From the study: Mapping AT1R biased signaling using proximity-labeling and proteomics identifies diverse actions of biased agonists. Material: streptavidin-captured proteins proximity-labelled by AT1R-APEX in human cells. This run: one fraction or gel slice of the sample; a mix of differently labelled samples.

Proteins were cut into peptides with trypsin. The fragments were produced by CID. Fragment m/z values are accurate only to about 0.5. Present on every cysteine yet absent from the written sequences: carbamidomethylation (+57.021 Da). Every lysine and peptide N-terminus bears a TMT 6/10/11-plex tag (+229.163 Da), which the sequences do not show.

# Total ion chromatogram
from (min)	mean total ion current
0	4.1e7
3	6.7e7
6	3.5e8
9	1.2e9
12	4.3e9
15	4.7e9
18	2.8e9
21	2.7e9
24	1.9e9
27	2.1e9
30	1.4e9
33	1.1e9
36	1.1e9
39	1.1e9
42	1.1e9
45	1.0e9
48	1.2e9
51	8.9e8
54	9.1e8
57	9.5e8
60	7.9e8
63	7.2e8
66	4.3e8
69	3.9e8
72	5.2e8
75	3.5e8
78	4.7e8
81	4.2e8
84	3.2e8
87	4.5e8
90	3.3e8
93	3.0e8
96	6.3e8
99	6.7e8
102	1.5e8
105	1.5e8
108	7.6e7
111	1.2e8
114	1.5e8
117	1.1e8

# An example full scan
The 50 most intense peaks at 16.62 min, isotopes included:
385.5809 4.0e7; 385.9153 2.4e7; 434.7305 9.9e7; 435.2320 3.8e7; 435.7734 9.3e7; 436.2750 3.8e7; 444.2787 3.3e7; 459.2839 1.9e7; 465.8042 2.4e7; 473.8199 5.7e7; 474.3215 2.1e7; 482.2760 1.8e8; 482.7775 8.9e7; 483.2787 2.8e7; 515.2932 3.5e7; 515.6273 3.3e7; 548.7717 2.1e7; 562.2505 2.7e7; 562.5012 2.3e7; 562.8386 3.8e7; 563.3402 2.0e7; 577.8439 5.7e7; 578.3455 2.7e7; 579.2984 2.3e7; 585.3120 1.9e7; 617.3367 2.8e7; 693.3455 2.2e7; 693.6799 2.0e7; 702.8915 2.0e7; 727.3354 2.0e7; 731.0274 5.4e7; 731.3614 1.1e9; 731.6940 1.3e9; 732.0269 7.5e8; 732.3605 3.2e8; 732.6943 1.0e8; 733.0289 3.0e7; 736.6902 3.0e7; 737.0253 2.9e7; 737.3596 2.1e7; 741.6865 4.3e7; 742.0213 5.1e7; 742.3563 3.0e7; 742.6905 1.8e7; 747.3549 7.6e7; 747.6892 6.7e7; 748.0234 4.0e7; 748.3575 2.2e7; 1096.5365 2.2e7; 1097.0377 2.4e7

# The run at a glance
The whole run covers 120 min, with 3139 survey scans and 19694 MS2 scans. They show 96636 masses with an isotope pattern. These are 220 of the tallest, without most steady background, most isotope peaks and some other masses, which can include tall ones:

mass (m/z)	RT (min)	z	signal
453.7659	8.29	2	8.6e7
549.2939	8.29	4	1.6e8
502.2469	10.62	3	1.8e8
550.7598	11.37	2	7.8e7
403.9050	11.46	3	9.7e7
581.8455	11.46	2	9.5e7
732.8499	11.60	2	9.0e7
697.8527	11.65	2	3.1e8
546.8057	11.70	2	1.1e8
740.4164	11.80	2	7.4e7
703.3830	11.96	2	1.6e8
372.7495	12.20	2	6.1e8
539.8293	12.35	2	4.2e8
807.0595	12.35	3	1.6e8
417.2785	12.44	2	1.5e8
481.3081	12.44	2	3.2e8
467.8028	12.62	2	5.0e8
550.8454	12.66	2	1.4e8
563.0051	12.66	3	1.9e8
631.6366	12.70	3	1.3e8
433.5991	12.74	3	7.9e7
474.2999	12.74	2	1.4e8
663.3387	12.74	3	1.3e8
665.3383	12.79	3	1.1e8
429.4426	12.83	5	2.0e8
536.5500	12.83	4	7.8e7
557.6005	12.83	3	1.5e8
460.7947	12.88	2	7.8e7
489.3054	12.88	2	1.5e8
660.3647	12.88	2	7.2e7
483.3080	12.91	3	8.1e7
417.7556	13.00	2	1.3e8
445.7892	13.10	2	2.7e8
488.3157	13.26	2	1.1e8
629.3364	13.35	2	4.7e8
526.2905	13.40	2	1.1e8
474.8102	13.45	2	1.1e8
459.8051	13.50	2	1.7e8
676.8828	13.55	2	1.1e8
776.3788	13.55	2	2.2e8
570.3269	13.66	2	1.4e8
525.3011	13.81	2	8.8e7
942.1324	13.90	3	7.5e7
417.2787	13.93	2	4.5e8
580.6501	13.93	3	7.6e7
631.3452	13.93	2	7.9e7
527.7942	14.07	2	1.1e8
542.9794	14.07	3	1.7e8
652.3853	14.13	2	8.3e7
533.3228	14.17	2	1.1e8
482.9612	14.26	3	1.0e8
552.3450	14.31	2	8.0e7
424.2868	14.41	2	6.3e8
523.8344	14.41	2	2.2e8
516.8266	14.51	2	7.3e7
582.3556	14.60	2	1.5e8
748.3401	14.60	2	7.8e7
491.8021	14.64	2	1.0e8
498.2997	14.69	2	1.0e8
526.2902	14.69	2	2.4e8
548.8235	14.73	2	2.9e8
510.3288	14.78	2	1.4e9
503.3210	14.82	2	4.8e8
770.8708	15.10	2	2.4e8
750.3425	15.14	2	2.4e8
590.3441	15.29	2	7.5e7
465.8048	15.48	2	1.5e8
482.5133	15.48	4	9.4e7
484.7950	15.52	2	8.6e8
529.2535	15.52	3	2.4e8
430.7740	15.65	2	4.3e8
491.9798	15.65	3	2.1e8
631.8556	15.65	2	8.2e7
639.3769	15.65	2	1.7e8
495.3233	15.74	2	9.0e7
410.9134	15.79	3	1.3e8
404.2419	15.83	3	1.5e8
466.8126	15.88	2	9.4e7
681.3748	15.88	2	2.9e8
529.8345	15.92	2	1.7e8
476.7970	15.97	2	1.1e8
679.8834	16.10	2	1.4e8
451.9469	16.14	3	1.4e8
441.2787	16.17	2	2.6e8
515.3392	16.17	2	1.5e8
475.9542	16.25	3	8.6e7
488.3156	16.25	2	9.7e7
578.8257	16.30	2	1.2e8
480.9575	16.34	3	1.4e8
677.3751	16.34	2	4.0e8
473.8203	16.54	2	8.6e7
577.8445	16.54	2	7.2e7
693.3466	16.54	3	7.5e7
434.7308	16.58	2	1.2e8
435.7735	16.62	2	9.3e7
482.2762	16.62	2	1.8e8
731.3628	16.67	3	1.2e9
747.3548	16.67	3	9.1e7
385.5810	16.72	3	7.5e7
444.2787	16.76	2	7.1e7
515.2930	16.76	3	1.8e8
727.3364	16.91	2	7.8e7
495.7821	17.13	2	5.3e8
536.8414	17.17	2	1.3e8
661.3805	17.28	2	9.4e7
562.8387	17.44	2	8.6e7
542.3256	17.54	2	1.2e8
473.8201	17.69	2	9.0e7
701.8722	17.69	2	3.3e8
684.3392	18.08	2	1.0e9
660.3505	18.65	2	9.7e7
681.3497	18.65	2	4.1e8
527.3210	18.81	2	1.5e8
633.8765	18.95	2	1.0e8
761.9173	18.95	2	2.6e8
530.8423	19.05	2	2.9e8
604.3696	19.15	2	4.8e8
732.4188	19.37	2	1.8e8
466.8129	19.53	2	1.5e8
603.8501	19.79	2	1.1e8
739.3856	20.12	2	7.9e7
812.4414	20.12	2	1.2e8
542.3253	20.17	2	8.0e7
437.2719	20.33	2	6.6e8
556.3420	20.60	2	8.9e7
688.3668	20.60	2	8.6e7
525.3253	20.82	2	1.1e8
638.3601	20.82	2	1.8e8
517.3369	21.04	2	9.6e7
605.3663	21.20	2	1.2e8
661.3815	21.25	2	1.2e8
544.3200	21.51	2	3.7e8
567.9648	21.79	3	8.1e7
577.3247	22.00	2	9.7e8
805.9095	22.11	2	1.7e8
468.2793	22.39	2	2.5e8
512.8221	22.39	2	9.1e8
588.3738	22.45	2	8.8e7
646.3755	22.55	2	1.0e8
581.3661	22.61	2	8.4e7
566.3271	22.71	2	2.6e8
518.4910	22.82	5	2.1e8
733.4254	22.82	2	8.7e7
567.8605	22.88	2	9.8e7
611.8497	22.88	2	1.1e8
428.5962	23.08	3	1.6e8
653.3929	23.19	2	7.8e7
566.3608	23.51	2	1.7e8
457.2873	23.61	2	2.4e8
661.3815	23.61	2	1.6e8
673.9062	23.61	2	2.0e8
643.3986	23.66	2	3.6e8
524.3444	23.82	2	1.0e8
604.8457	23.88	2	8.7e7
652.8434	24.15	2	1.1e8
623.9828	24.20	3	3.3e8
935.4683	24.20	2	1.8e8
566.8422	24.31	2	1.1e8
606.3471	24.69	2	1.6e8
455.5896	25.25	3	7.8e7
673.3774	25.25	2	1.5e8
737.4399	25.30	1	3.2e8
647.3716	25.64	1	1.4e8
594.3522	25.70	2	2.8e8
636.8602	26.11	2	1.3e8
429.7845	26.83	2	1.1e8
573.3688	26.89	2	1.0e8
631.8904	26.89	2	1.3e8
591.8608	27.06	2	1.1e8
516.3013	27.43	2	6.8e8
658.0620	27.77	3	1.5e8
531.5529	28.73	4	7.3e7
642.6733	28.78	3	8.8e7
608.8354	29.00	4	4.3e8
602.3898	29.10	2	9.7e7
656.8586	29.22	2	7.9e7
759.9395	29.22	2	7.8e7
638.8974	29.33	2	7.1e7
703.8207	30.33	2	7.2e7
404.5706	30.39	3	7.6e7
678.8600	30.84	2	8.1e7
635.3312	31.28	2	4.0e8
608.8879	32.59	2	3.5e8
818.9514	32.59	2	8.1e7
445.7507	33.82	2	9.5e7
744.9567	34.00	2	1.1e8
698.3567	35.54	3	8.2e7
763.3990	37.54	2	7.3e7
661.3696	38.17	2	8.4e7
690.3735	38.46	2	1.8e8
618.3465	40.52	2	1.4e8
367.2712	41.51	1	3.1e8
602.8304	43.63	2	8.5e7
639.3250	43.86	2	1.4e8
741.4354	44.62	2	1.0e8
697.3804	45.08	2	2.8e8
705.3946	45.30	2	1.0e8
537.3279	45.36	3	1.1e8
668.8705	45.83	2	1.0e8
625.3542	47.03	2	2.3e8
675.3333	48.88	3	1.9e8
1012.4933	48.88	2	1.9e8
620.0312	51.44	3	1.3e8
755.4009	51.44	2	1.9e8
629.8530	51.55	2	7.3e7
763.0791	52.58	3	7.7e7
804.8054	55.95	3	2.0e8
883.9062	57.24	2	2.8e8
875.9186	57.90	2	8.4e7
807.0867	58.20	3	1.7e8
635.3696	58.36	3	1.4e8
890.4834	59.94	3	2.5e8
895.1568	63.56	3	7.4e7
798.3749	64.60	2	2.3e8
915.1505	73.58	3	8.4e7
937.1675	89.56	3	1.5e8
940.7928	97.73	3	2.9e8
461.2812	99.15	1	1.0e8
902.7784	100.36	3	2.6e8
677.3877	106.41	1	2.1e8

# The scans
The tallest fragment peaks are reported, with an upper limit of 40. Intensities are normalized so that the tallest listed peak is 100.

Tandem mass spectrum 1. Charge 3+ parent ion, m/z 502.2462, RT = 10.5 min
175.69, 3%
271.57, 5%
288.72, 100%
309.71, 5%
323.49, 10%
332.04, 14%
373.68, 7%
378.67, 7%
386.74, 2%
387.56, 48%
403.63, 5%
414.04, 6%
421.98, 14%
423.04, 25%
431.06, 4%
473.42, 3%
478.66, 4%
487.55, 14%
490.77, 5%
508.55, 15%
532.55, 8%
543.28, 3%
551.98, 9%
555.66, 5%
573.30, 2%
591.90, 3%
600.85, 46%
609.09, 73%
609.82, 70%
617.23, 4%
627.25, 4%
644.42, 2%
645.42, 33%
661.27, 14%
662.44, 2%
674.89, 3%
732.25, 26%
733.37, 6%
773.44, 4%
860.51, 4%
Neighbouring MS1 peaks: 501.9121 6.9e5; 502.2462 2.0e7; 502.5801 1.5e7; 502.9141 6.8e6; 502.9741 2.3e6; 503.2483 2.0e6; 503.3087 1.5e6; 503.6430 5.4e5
Peptide call: YDHQAEEDLR, 99%
Source protein: Calponin-3 (CNN3, Q15417)
Labelled peaks: y(4) 532.55, y(5) 661.27, y(6) 732.25, y(7) 860.51, y(7)^2+ 431.06, b(2) 508.55, b(3) 645.42, b(3)^2+ 323.49, b(4) 773.44, b(4)^2+ 387.56, b(5)^2+ 423.04, b(6)^2+ 487.55, b(7)^2+ 551.98, b(8)^2+ 609.09, y(7)-18^2+ 421.98, y(5) isotope 662.44, y(6) isotope 733.37

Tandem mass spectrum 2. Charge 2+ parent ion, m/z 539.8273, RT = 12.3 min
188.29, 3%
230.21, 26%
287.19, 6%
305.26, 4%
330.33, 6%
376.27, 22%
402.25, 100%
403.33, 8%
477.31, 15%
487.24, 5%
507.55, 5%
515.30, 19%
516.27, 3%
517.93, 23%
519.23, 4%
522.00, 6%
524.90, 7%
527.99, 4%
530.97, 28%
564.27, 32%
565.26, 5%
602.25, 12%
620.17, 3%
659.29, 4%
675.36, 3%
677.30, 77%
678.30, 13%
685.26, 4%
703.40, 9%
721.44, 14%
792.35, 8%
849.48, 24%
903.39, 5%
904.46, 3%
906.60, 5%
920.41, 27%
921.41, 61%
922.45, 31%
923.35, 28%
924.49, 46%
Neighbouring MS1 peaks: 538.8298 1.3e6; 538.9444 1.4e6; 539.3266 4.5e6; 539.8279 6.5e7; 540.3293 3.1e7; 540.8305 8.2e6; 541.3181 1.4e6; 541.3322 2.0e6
Peptide call: ATLLFER, 50%; or GIDYILR, 5%
Source protein: RIB43A-like with coiled-coils protein 2 (RIBC2, Q9H4K1), if the peptide is right
Labelled peaks under the best match: y(4) 564.27, y(5) 677.30, b(2) 402.25, b(3) 515.30, y(2)-17 287.19, y(5)-18 659.29, a(3) 487.24, prec-18^2+ 530.97, b(2) isotope 403.33, b(3) isotope 516.27, y(4) isotope 565.26, y(5) isotope 678.30

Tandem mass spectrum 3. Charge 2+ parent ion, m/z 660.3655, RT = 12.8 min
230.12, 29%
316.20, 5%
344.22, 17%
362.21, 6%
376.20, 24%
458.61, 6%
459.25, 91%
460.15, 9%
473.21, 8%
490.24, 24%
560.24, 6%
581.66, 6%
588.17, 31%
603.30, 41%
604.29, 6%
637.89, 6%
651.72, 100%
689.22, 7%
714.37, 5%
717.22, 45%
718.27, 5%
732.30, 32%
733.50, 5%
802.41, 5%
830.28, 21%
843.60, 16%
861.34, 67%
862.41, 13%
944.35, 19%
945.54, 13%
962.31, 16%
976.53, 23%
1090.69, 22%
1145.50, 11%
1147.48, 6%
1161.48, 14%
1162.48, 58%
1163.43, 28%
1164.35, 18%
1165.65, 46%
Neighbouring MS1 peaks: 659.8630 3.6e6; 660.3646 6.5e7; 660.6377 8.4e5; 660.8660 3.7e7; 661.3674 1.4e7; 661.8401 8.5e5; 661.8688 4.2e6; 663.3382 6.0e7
Peptide call: NDEELNK, 99%
Source protein: Histone H2AX (H2AX, P16104) (or a close relative)
Labelled peaks: y(1) 376.20, y(2) 490.24, y(3) 603.30, y(4) 732.30, y(5) 861.34, y(6) 976.53, b(1) 344.22, b(2) 459.25, b(3) 588.17, b(4) 717.22, b(5) 830.28, b(6) 944.35, y(2)-17 473.21, y(4)-18 714.37, a(1) 316.20, a(3) 560.24, a(4) 689.22, a(5) 802.41, prec-18^2+ 651.72, b(2) isotope 460.15, y(3) isotope 604.29, b(4) isotope 718.27, y(5) isotope 862.41, b(6) isotope 945.54

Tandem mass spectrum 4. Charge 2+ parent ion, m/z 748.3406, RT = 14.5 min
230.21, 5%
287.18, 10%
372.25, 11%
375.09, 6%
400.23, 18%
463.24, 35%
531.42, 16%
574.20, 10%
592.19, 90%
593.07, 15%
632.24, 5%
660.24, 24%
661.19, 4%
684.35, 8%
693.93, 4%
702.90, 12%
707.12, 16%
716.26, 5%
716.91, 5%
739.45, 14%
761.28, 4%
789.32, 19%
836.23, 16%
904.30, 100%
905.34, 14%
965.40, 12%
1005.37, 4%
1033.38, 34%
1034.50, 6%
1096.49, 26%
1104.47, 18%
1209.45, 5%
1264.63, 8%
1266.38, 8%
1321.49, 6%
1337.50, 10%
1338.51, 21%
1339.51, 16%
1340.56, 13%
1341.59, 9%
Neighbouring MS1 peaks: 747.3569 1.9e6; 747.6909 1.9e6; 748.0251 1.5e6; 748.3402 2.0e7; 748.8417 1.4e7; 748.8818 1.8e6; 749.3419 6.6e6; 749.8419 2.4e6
Peptide call: GIMEEDEACGR, 99%
Source protein: Junction plakoglobin (JUP, P14923)
Labelled peaks: y(4) 463.24, y(5) 592.19, y(6) 707.12, y(7) 836.23, y(8) 965.40, y(9) 1096.49, y(10) 1209.45, b(1) 287.18, b(2) 400.23, b(3) 531.42, b(4) 660.24, b(5) 789.32, b(6) 904.30, b(7) 1033.38, b(8) 1104.47, b(9) 1264.63, b(10) 1321.49, y(3)-17 375.09, y(5)-18 574.20, a(2) 372.25, a(4) 632.24, a(5) 761.28, a(7) 1005.37, prec-18^2+ 739.45, y(5) isotope 593.07, b(4) isotope 661.19, b(6) isotope 905.34, b(7) isotope 1034.50

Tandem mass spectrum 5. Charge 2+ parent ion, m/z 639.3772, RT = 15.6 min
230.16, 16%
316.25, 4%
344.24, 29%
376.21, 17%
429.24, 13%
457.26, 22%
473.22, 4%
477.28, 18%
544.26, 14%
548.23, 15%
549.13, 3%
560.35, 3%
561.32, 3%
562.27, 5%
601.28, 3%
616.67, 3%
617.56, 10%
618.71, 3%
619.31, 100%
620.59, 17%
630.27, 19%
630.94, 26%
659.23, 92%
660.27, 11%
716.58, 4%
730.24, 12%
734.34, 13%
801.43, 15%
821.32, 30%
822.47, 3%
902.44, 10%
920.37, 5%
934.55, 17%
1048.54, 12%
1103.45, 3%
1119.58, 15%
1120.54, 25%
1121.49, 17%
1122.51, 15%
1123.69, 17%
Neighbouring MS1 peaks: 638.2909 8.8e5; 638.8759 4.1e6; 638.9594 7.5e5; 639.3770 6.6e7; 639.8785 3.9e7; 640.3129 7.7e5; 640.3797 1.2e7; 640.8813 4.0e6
Peptide call: NLSDAATK, 99%
Source protein: Catenin beta-1 (CTNNB1, P35222)
Labelled peaks: y(1) 376.21, y(2) 477.28, y(3) 548.23, y(4) 619.31, y(5) 734.34, y(6) 821.32, y(7) 934.55, b(1) 344.24, b(2) 457.26, b(3) 544.26, b(4) 659.23, b(5) 730.24, b(6) 801.43, b(7) 902.44, y(4)-18 601.28, a(1) 316.25, a(2) 429.24, prec-18^2+ 630.27, y(3) isotope 549.13, b(4) isotope 660.27, y(6) isotope 822.47

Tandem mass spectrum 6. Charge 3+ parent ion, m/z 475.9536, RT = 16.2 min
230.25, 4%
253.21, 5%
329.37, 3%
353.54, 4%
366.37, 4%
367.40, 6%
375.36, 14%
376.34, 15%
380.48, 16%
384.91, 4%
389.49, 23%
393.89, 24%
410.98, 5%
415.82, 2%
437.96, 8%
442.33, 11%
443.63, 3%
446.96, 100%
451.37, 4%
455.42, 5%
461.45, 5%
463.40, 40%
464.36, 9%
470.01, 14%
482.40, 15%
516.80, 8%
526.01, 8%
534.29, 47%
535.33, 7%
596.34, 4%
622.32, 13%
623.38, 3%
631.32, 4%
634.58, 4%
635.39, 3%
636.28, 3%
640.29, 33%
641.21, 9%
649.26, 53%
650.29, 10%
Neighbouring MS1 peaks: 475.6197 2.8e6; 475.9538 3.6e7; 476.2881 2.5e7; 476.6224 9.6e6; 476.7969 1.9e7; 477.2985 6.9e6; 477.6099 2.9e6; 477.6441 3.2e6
Peptide call: VLPTHDASK, 99%
Source protein: Filamin-A (FLNA, P21333)
Labelled peaks: y(1) 376.34, y(2) 463.40, y(3) 534.29, y(4) 649.26, y(5)^2+ 393.89, b(2) 442.33, b(4) 640.29, b(5)^2+ 389.49, b(6)^2+ 446.96, b(7)^2+ 482.40, b(8)^2+ 526.01, b(4)-18 622.32, b(5)-18^2+ 380.48, prec-18^3+ 470.01, y(2) isotope 464.36, y(3) isotope 535.33, b(4)-18 isotope 623.38, b(4) isotope 641.21, y(4) isotope 650.29

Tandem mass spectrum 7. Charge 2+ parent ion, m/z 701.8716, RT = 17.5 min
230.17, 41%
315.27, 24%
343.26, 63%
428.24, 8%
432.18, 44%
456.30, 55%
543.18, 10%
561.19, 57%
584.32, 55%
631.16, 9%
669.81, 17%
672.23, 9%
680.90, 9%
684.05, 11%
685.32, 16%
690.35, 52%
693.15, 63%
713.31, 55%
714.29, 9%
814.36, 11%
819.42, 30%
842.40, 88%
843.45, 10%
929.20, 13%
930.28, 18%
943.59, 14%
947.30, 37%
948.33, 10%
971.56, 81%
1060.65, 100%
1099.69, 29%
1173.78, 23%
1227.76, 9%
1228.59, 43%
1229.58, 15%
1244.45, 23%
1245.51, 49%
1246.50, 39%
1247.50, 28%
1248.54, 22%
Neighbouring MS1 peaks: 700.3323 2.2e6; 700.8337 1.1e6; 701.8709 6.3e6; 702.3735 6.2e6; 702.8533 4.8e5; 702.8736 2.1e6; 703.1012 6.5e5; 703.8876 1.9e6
Peptide call: LLQEEEQER, 99%
Source protein: Insulin receptor substrate 4 (IRS4, O14654)
Labelled peaks: y(3) 432.18, y(4) 561.19, y(5) 690.35, y(6) 819.42, y(7) 947.30, y(8) 1060.65, b(1) 343.26, b(2) 456.30, b(3) 584.32, b(4) 713.31, b(5) 842.40, b(6) 971.56, b(7) 1099.69, b(8) 1228.59, y(4)-18 543.18, y(5)-18 672.23, y(7)-17 930.28, a(1) 315.27, a(2) 428.24, a(4) 685.32, a(5) 814.36, a(6) 943.59, prec-18^2+ 693.15, b(4) isotope 714.29, b(5) isotope 843.45, y(7) isotope 948.33, b(8) isotope 1229.58

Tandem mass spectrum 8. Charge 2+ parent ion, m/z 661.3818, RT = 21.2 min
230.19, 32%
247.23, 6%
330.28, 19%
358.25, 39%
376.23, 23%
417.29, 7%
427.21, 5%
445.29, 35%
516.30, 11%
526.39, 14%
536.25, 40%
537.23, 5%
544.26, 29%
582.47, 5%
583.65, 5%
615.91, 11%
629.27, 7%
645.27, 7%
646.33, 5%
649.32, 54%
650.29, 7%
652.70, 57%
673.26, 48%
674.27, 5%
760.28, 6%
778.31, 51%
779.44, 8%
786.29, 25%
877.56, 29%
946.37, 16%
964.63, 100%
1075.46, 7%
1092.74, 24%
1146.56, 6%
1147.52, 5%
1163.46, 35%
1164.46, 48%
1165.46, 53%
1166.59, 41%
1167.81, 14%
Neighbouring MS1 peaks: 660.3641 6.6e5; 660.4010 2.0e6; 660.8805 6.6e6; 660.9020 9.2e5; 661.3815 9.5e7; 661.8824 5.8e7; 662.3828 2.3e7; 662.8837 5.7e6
Peptide call: QSVELCK, 99%
Source protein: Clathrin heavy chain 1 (CLTC, Q00610) (or a close relative)
Labelled peaks: y(1) 376.23, y(2) 536.25, y(3) 649.32, y(4) 778.31, y(5) 877.56, y(6) 964.63, b(1) 358.25, b(2) 445.29, b(3) 544.26, b(4) 673.26, b(5) 786.29, b(6) 946.37, y(4)-18 760.28, b(2)-18 427.21, b(3)-18 526.39, a(1) 330.28, a(2) 417.29, a(3) 516.30, a(4) 645.27, prec-18^2+ 652.70, y(2) isotope 537.23, y(3) isotope 650.29, b(4) isotope 674.27, y(4) isotope 779.44

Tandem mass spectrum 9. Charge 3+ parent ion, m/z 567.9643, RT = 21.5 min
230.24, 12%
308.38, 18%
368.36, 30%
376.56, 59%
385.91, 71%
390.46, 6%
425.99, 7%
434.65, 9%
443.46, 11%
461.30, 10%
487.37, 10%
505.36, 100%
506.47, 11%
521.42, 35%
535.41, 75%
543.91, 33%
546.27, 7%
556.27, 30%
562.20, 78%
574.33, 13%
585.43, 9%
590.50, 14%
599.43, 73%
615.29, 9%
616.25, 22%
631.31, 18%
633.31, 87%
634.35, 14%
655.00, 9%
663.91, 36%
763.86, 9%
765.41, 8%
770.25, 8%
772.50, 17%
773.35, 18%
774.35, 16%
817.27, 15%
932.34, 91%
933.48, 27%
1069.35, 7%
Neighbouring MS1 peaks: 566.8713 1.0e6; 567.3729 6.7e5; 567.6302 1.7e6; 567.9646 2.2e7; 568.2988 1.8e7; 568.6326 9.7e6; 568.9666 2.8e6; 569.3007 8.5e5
Peptide call: CALGWDHQEK, 99%
Source protein: Src substrate cortactin (CTTN, Q14247)
Labelled peaks: y(2) 505.36, y(3) 633.31, y(4) 770.25, y(4)^2+ 385.91, y(5)^2+ 443.46, b(1) 390.46, b(2) 461.30, b(3) 574.33, b(4) 631.31, b(5) 817.27, b(6) 932.34, b(7) 1069.35, b(7)^2+ 535.41, b(8)^2+ 599.43, b(9)^2+ 663.91, y(2)-18 487.37, y(3)-18 615.29, y(3)-17 616.25, b(8)-18^2+ 590.50, b(9)-18^2+ 655.00, a(3) 546.27, y(5)-17^2+ or y(5)-18^2+ 434.65, prec-18^3+ 562.20, y(2) isotope 506.47, y(3) isotope 634.35, b(6) isotope 933.48

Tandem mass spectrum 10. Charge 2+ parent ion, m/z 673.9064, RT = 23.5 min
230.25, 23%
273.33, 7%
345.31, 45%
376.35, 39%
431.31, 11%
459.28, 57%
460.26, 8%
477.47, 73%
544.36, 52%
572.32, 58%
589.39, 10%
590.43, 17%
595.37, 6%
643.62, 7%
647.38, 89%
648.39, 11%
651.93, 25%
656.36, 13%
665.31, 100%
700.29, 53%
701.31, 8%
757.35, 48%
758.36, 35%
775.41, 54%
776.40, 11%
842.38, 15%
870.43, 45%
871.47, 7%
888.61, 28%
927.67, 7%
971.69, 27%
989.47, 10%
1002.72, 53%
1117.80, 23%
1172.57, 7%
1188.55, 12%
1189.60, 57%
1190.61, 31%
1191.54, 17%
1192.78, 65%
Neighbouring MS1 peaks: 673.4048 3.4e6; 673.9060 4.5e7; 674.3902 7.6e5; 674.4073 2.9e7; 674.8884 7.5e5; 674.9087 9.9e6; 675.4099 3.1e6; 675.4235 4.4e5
Peptide call: DNIQGITK, 99%
Source protein: Histone H4 (H4C1, P62805) (or a close relative)
Labelled peaks: y(1) 376.35, y(2) 477.47, y(3) 590.43, y(4) 647.38, y(5) 775.41, y(6) 888.61, y(7) 1002.72, b(1) 345.31, b(2) 459.28, b(3) 572.32, b(4) 700.29, b(5) 757.35, b(6) 870.43, b(7) 971.69, a(2) 431.31, a(3) 544.36, prec-18^2+ 665.31, b(2) isotope 460.26, y(4) isotope 648.39, b(4) isotope 701.31, y(5) isotope 776.40, b(6) isotope 871.47

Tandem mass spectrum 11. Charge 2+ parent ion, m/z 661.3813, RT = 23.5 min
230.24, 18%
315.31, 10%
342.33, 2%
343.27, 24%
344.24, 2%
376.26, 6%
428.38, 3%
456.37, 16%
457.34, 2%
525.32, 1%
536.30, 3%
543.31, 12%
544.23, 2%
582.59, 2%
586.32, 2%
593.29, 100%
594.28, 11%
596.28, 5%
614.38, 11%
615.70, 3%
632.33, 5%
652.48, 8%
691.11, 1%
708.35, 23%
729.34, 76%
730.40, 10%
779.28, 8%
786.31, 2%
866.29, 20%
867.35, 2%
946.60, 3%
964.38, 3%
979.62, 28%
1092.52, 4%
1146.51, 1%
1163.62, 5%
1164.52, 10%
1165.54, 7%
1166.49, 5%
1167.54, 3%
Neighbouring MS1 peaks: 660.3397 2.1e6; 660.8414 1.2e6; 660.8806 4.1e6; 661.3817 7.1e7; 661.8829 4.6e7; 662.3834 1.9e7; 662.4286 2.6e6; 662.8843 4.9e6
Peptide call: IISAN(deam)GCK, 99%
Source protein: Sodium/potassium-transporting ATPase subunit alpha-1 (ATP1A1, P05023)
Labelled peaks: y(1) 376.26, y(2) 536.30, y(3) 593.29, y(4) 708.35, y(5) 779.28, y(6) 866.29, y(7) 979.62, b(1) 343.27, b(2) 456.37, b(3) 543.31, b(4) 614.38, b(5) 729.34, b(7) 946.60, b(3)-18 525.32, b(4)-18 596.28, a(1) 315.31, a(2) 428.38, prec-18^2+ 652.48, b(2) isotope 457.34, b(3) isotope 544.23, y(3) isotope 594.28, b(5) isotope 730.40, y(6) isotope 867.35

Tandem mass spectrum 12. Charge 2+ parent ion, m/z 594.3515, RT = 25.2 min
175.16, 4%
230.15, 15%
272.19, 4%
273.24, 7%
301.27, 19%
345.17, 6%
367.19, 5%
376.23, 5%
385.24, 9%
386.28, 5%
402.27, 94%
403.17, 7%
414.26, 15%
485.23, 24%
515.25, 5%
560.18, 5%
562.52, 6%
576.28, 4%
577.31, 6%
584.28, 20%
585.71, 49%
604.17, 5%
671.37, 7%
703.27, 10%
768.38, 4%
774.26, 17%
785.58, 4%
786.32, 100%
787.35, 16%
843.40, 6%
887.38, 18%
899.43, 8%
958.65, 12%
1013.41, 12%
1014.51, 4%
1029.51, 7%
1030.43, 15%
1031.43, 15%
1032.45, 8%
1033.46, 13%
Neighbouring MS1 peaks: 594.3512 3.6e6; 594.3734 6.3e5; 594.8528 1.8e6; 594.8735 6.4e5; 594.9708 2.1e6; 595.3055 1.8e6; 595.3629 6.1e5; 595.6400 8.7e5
Peptide call: ALAVSDLNR, 99%
Source protein: Pyruvate carboxylase, mitochondrial (PC, P11498)
Labelled peaks: y(1) 175.16, y(3) 402.27, y(5) 604.17, y(6) 703.27, y(7) 774.26, y(8) 887.38, b(1) 301.27, b(2) 414.26, b(3) 485.23, b(4) 584.28, b(5) 671.37, b(6) 786.32, b(7) 899.43, b(8) 1013.41, b(6)-18 768.38, a(1) 273.24, prec-18^2+ 585.71, y(3) isotope 403.17, b(6) isotope 787.35, b(8) isotope 1014.51

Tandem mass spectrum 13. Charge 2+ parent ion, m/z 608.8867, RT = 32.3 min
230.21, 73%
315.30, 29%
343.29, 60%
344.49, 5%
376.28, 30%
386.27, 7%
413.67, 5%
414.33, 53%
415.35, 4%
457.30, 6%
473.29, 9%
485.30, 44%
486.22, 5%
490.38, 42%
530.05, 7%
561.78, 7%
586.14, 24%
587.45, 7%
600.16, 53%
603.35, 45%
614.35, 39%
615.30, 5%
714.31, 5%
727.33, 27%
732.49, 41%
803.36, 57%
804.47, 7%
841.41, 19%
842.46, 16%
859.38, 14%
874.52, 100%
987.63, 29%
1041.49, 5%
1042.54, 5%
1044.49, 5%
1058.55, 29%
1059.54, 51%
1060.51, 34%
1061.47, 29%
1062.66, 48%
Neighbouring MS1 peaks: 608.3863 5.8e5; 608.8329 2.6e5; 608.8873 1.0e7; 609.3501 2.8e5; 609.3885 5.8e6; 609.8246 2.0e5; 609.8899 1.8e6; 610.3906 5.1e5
Peptide call: LAAELNK, 99%
Source protein: Propionyl-CoA carboxylase alpha chain, mitochondrial (PCCA, P05165) (or a close relative)
Labelled peaks: y(1) 376.28, y(2) 490.38, y(3) 603.35, y(4) 732.49, y(5) 803.36, y(6) 874.52, b(1) 343.29, b(2) 414.33, b(3) 485.30, b(4) 614.35, b(5) 727.33, b(6) 841.41, y(2)-17 473.29, y(4)-18 714.31, a(1) 315.30, a(2) 386.27, a(3) 457.30, prec-18^2+ 600.16, b(2) isotope 415.35, b(3) isotope 486.22, b(4) isotope 615.30, y(5) isotope 804.47

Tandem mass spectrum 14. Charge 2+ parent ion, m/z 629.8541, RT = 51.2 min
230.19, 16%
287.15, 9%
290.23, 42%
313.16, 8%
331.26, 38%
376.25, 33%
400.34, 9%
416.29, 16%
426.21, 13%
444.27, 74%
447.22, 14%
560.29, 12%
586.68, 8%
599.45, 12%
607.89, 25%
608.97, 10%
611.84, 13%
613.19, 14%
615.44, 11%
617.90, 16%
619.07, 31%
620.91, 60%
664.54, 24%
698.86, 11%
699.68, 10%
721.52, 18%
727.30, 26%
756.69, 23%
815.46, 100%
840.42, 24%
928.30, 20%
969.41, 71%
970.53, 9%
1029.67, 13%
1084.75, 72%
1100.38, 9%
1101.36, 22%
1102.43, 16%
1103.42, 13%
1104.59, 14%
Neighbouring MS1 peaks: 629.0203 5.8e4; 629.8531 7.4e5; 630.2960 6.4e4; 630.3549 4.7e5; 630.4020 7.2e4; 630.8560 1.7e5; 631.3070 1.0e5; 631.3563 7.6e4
Peptide call: TIPWLEDR, 99%
Source protein: Alpha-actinin-4 (ACTN4, O43707)
Labelled peaks: y(2) 290.23, y(6) 815.46, y(7) 928.30, b(1) 331.26, b(2) 444.27, b(4) 727.30, b(5) 840.42, b(6) 969.41, b(7) 1084.75, b(2)-18 426.21, a(2) 416.29, prec-18^2+ 620.91, b(6) isotope 970.53

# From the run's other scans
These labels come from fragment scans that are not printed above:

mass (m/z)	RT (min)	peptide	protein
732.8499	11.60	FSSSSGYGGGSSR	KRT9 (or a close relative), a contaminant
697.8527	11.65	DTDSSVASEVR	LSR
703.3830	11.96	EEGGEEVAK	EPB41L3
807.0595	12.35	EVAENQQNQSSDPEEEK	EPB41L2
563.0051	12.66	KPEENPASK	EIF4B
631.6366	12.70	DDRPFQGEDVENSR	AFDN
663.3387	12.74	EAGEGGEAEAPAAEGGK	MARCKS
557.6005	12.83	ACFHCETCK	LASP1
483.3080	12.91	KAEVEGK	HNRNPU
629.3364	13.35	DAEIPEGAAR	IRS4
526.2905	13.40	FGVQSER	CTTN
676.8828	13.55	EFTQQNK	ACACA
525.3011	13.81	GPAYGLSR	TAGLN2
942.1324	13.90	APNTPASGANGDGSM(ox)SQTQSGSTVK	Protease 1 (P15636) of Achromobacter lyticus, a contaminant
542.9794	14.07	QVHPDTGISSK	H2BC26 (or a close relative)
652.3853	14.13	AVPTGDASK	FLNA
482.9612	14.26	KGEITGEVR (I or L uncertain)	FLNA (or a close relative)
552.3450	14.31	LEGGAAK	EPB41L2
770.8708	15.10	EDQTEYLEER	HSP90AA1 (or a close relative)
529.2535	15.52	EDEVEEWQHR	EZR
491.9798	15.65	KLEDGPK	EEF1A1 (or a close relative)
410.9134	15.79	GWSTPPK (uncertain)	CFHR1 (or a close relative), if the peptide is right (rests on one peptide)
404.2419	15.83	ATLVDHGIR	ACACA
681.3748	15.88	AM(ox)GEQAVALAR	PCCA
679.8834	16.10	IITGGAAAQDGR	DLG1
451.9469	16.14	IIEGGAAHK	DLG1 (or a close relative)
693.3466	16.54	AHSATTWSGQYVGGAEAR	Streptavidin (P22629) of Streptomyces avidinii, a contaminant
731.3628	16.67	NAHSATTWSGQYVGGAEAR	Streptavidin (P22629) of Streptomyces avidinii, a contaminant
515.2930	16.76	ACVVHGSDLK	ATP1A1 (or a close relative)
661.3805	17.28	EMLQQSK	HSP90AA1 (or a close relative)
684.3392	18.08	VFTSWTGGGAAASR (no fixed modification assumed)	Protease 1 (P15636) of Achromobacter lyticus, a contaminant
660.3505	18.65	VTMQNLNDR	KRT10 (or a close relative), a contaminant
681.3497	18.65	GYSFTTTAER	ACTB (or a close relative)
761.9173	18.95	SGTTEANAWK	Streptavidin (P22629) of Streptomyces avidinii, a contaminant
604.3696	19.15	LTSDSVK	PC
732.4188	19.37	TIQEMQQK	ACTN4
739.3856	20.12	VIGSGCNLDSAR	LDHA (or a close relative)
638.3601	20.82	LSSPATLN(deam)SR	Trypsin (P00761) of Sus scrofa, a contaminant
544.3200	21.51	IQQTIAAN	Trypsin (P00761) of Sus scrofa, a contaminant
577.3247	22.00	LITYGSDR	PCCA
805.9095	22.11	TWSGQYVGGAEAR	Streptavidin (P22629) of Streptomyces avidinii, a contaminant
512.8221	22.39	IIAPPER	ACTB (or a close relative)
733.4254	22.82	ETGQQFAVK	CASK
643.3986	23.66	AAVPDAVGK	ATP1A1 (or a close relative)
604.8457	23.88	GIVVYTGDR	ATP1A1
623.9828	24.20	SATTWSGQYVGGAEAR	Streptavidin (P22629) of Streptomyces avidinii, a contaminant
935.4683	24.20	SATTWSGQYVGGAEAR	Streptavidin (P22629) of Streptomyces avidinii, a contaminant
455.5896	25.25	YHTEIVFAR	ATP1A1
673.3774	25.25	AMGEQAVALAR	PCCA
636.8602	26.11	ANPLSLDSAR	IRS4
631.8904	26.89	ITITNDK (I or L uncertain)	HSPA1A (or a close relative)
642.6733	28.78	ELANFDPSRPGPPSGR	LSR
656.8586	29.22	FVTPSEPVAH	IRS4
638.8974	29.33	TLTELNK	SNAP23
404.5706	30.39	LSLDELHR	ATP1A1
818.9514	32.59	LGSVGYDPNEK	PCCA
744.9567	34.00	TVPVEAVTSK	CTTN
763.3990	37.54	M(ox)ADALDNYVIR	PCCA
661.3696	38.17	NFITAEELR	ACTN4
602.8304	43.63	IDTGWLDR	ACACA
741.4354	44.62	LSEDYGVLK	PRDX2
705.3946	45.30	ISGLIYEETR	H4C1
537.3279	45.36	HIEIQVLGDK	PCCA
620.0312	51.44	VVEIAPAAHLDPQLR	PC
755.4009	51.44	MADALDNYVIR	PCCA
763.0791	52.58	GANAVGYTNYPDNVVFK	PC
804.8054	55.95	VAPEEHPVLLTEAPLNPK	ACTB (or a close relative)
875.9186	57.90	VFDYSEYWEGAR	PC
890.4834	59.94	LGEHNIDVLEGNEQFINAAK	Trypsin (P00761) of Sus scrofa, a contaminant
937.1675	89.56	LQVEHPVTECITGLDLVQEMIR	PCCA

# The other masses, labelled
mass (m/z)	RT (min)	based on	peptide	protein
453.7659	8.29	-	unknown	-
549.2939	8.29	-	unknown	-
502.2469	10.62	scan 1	YDHQAEEDLR	CNN3
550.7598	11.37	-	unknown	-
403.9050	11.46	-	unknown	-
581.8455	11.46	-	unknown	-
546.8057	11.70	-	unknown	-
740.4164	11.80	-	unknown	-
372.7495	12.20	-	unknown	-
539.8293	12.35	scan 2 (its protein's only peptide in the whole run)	ATLLFER (only a guess)	RIBC2, if the peptide is right (rests on one peptide)
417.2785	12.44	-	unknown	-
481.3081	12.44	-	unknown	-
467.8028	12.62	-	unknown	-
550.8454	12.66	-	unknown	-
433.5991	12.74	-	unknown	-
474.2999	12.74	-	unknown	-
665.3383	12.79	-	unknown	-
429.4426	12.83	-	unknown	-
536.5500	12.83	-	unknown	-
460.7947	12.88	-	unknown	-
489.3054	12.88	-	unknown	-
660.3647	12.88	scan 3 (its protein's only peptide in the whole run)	NDEELNK	H2AX (or a close relative) (rests on one peptide)
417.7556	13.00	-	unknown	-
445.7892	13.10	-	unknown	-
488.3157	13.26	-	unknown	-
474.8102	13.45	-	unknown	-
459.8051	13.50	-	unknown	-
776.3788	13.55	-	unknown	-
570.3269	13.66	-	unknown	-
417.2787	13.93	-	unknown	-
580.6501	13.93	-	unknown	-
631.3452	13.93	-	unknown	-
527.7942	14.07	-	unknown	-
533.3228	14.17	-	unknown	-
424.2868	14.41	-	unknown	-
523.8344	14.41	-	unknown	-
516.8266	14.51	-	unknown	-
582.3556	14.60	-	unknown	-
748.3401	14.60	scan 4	GIMEEDEACGR	JUP
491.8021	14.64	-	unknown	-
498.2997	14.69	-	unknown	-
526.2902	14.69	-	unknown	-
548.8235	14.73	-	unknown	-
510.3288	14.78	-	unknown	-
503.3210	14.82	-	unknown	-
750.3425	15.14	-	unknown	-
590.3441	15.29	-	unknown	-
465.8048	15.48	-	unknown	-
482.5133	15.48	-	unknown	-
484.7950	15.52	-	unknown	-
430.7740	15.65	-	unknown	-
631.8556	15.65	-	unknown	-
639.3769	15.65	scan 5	NLSDAATK	CTNNB1
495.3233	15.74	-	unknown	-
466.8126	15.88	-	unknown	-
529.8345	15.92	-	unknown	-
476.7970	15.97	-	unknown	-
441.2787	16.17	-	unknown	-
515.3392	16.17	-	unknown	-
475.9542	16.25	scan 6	VLPTHDASK	FLNA
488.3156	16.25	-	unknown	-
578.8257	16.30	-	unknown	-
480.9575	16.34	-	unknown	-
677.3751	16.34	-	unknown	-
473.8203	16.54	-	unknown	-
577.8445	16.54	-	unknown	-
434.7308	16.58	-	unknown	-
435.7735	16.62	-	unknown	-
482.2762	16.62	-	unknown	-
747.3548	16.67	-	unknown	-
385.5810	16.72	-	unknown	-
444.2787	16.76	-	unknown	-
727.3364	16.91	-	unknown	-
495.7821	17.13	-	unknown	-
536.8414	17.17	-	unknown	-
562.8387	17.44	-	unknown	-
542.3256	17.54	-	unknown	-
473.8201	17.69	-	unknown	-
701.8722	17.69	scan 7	LLQEEEQER	IRS4
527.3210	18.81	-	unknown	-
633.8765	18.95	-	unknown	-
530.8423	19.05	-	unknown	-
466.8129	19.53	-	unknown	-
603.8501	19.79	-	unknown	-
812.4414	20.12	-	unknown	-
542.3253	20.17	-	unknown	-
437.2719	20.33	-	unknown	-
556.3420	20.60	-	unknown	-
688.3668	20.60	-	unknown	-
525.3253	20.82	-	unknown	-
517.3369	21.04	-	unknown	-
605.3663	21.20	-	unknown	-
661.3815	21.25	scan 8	QSVELCK	CLTC (or a close relative)
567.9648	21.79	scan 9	CALGWDHQEK	CTTN
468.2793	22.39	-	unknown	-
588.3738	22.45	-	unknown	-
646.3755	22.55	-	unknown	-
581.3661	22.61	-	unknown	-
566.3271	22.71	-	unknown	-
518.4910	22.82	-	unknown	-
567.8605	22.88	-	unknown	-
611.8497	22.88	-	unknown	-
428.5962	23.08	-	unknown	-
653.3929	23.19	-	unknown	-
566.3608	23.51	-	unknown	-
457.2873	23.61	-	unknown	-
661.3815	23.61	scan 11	IISAN(deam)GCK	ATP1A1
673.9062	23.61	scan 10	DNIQGITK	H4C1 (or a close relative)
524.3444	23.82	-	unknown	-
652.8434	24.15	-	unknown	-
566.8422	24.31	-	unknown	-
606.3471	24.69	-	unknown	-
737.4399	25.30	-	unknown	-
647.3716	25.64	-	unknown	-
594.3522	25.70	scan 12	ALAVSDLNR	PC
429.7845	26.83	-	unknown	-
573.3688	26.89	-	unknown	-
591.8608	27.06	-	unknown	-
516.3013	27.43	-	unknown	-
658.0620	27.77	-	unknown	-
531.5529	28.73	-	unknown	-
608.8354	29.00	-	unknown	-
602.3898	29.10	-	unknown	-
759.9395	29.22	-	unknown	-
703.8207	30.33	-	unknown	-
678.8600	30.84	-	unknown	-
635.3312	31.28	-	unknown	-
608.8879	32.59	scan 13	LAAELNK	PCCA (or a close relative)
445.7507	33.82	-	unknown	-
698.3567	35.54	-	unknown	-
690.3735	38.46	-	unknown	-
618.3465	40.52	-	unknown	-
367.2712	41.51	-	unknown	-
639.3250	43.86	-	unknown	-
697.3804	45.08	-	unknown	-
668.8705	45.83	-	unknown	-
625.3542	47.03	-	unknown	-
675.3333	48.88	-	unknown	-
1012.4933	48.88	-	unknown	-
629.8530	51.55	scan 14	TIPWLEDR	ACTN4
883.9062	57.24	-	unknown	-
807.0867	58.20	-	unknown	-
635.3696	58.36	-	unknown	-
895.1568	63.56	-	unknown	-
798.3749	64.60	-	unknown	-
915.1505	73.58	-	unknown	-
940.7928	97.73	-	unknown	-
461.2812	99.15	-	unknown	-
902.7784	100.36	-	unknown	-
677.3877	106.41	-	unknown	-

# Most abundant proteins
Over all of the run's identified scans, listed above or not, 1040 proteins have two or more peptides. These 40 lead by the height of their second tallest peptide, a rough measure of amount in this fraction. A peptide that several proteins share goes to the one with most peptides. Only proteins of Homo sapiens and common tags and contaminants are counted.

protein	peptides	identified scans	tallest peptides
Actin, cytoplasmic 1 (ACTB, P60709) (or a close relative)	37	83	9.1e8 4.1e8 2.0e8
Propionyl-CoA carboxylase alpha chain, mitochondrial (PCCA, P05165)	38	100	9.7e8 3.5e8 2.9e8
Insulin receptor substrate 4 (IRS4, O14654)	31	43	4.7e8 3.3e8 1.3e8
Pyruvate carboxylase, mitochondrial (PC, P11498)	50	70	4.8e8 2.8e8 1.3e8
Streptavidin (P22629, Streptomyces avidinii), a common contaminant	20	87	1.2e9 2.6e8 1.8e8
Trypsin (P00761, Sus scrofa), a common contaminant	14	49	3.7e8 2.5e8 1.8e8
Alpha-actinin-4 (ACTN4, O43707)	45	74	3.9e8 1.8e8 1.7e8
Sodium/potassium-transporting ATPase subunit alpha-1 (ATP1A1, P05023)	37	56	3.6e8 1.8e8 1.6e8
Peroxiredoxin-1 (PRDX1, Q06830)	8	9	2.6e8 1.6e8 2.0e7
Disks large homolog 1 (DLG1, Q12959)	16	17	1.4e8 1.4e8 6.9e7
Acetyl-CoA carboxylase 1 (ACACA, Q13085)	58	71	1.5e8 1.1e8 8.5e7
Src substrate cortactin (CTTN, Q14247)	16	20	1.1e8 1.1e8 8.1e7
Histone H4 (H4C1, P62805)	4	4	2.0e8 1.0e8 4.9e6
Heat shock protein HSP 90-alpha (HSP90AA1, P07900)	15	22	2.4e8 9.4e7 2.8e7
Lipolysis-stimulated lipoprotein receptor (LSR, Q86X29)	15	17	3.1e8 8.8e7 3.3e7
Filamin-A (FLNA, P21333)	59	65	1.0e8 8.6e7 8.3e7
Band 4.1-like protein 2 (EPB41L2, O43491)	21	30	1.6e8 8.0e7 6.0e7
Protease 1 (P15636, Achromobacter lyticus), a common contaminant	17	35	1.0e9 7.5e7 3.3e7
Calponin-3 (CNN3, Q15417)	5	6	1.8e8 6.6e7 1.5e7
Synaptosomal-associated protein 23 (SNAP23, O00161)	10	22	7.1e7 5.4e7 3.3e7
Ezrin (EZR, P15311)	12	16	2.4e8 5.2e7 4.3e7
Afadin (AFDN, P55196)	30	34	1.3e8 5.1e7 4.0e7
LIM and SH3 domain protein 1 (LASP1, Q14847)	9	10	1.5e8 5.0e7 1.2e7
Catenin delta-1 (CTNND1, O60716)	20	23	6.5e7 4.9e7 2.9e7
Heat shock 70 kDa protein 1A (HSPA1A, P0DMV8)	13	18	1.3e8 4.3e7 2.9e7
L-lactate dehydrogenase A chain (LDHA, P00338)	4	4	7.9e7 4.3e7 1.5e6
Neutral amino acid transporter B(0) (SLC1A5, Q15758)	6	9	5.3e7 4.2e7 9.4e6
Brain acid soluble protein 1 (BASP1, P80723)	3	3	4.5e7 4.1e7 4.0e7
Peripheral plasma membrane protein CASK (CASK, O14936)	17	26	8.7e7 4.0e7 2.0e7
Peroxiredoxin-2 (PRDX2, P32119)	3	4	1.0e8 3.7e7 1.2e6
Clathrin heavy chain 1 (CLTC, Q00610)	49	61	1.2e8 3.6e7 2.9e7
Tubulin alpha-1B chain (TUBA1B, P68363) (or a close relative)	17	26	5.9e7 3.6e7 2.0e7
Programmed cell death 6-interacting protein (PDCD6IP, Q8WUM4)	16	16	3.8e7 3.5e7 1.3e7
Spectrin alpha chain, non-erythrocytic 1 (SPTAN1, Q13813)	23	24	4.7e7 3.4e7 2.4e7
A-kinase anchor protein 12 (AKAP12, Q02952)	22	23	4.0e7 3.2e7 2.0e7
Solute carrier family 12 member 2 (SLC12A2, P55011)	11	11	6.0e7 3.2e7 2.3e7
Peptidyl-prolyl cis-trans isomerase FKBP4 (FKBP4, Q02790)	9	11	3.8e7 3.2e7 2.5e7
Phosphatidylinositol-binding clathrin assembly protein (PICALM, Q13492)	4	6	3.7e7 3.2e7 2.5e6
Creatine kinase B-type (CKB, P12277)	8	13	5.4e7 3.1e7 2.6e7
14-3-3 protein zeta/delta (YWHAZ, P63104)	6	6	3.3e7 2.9e7 4.6e6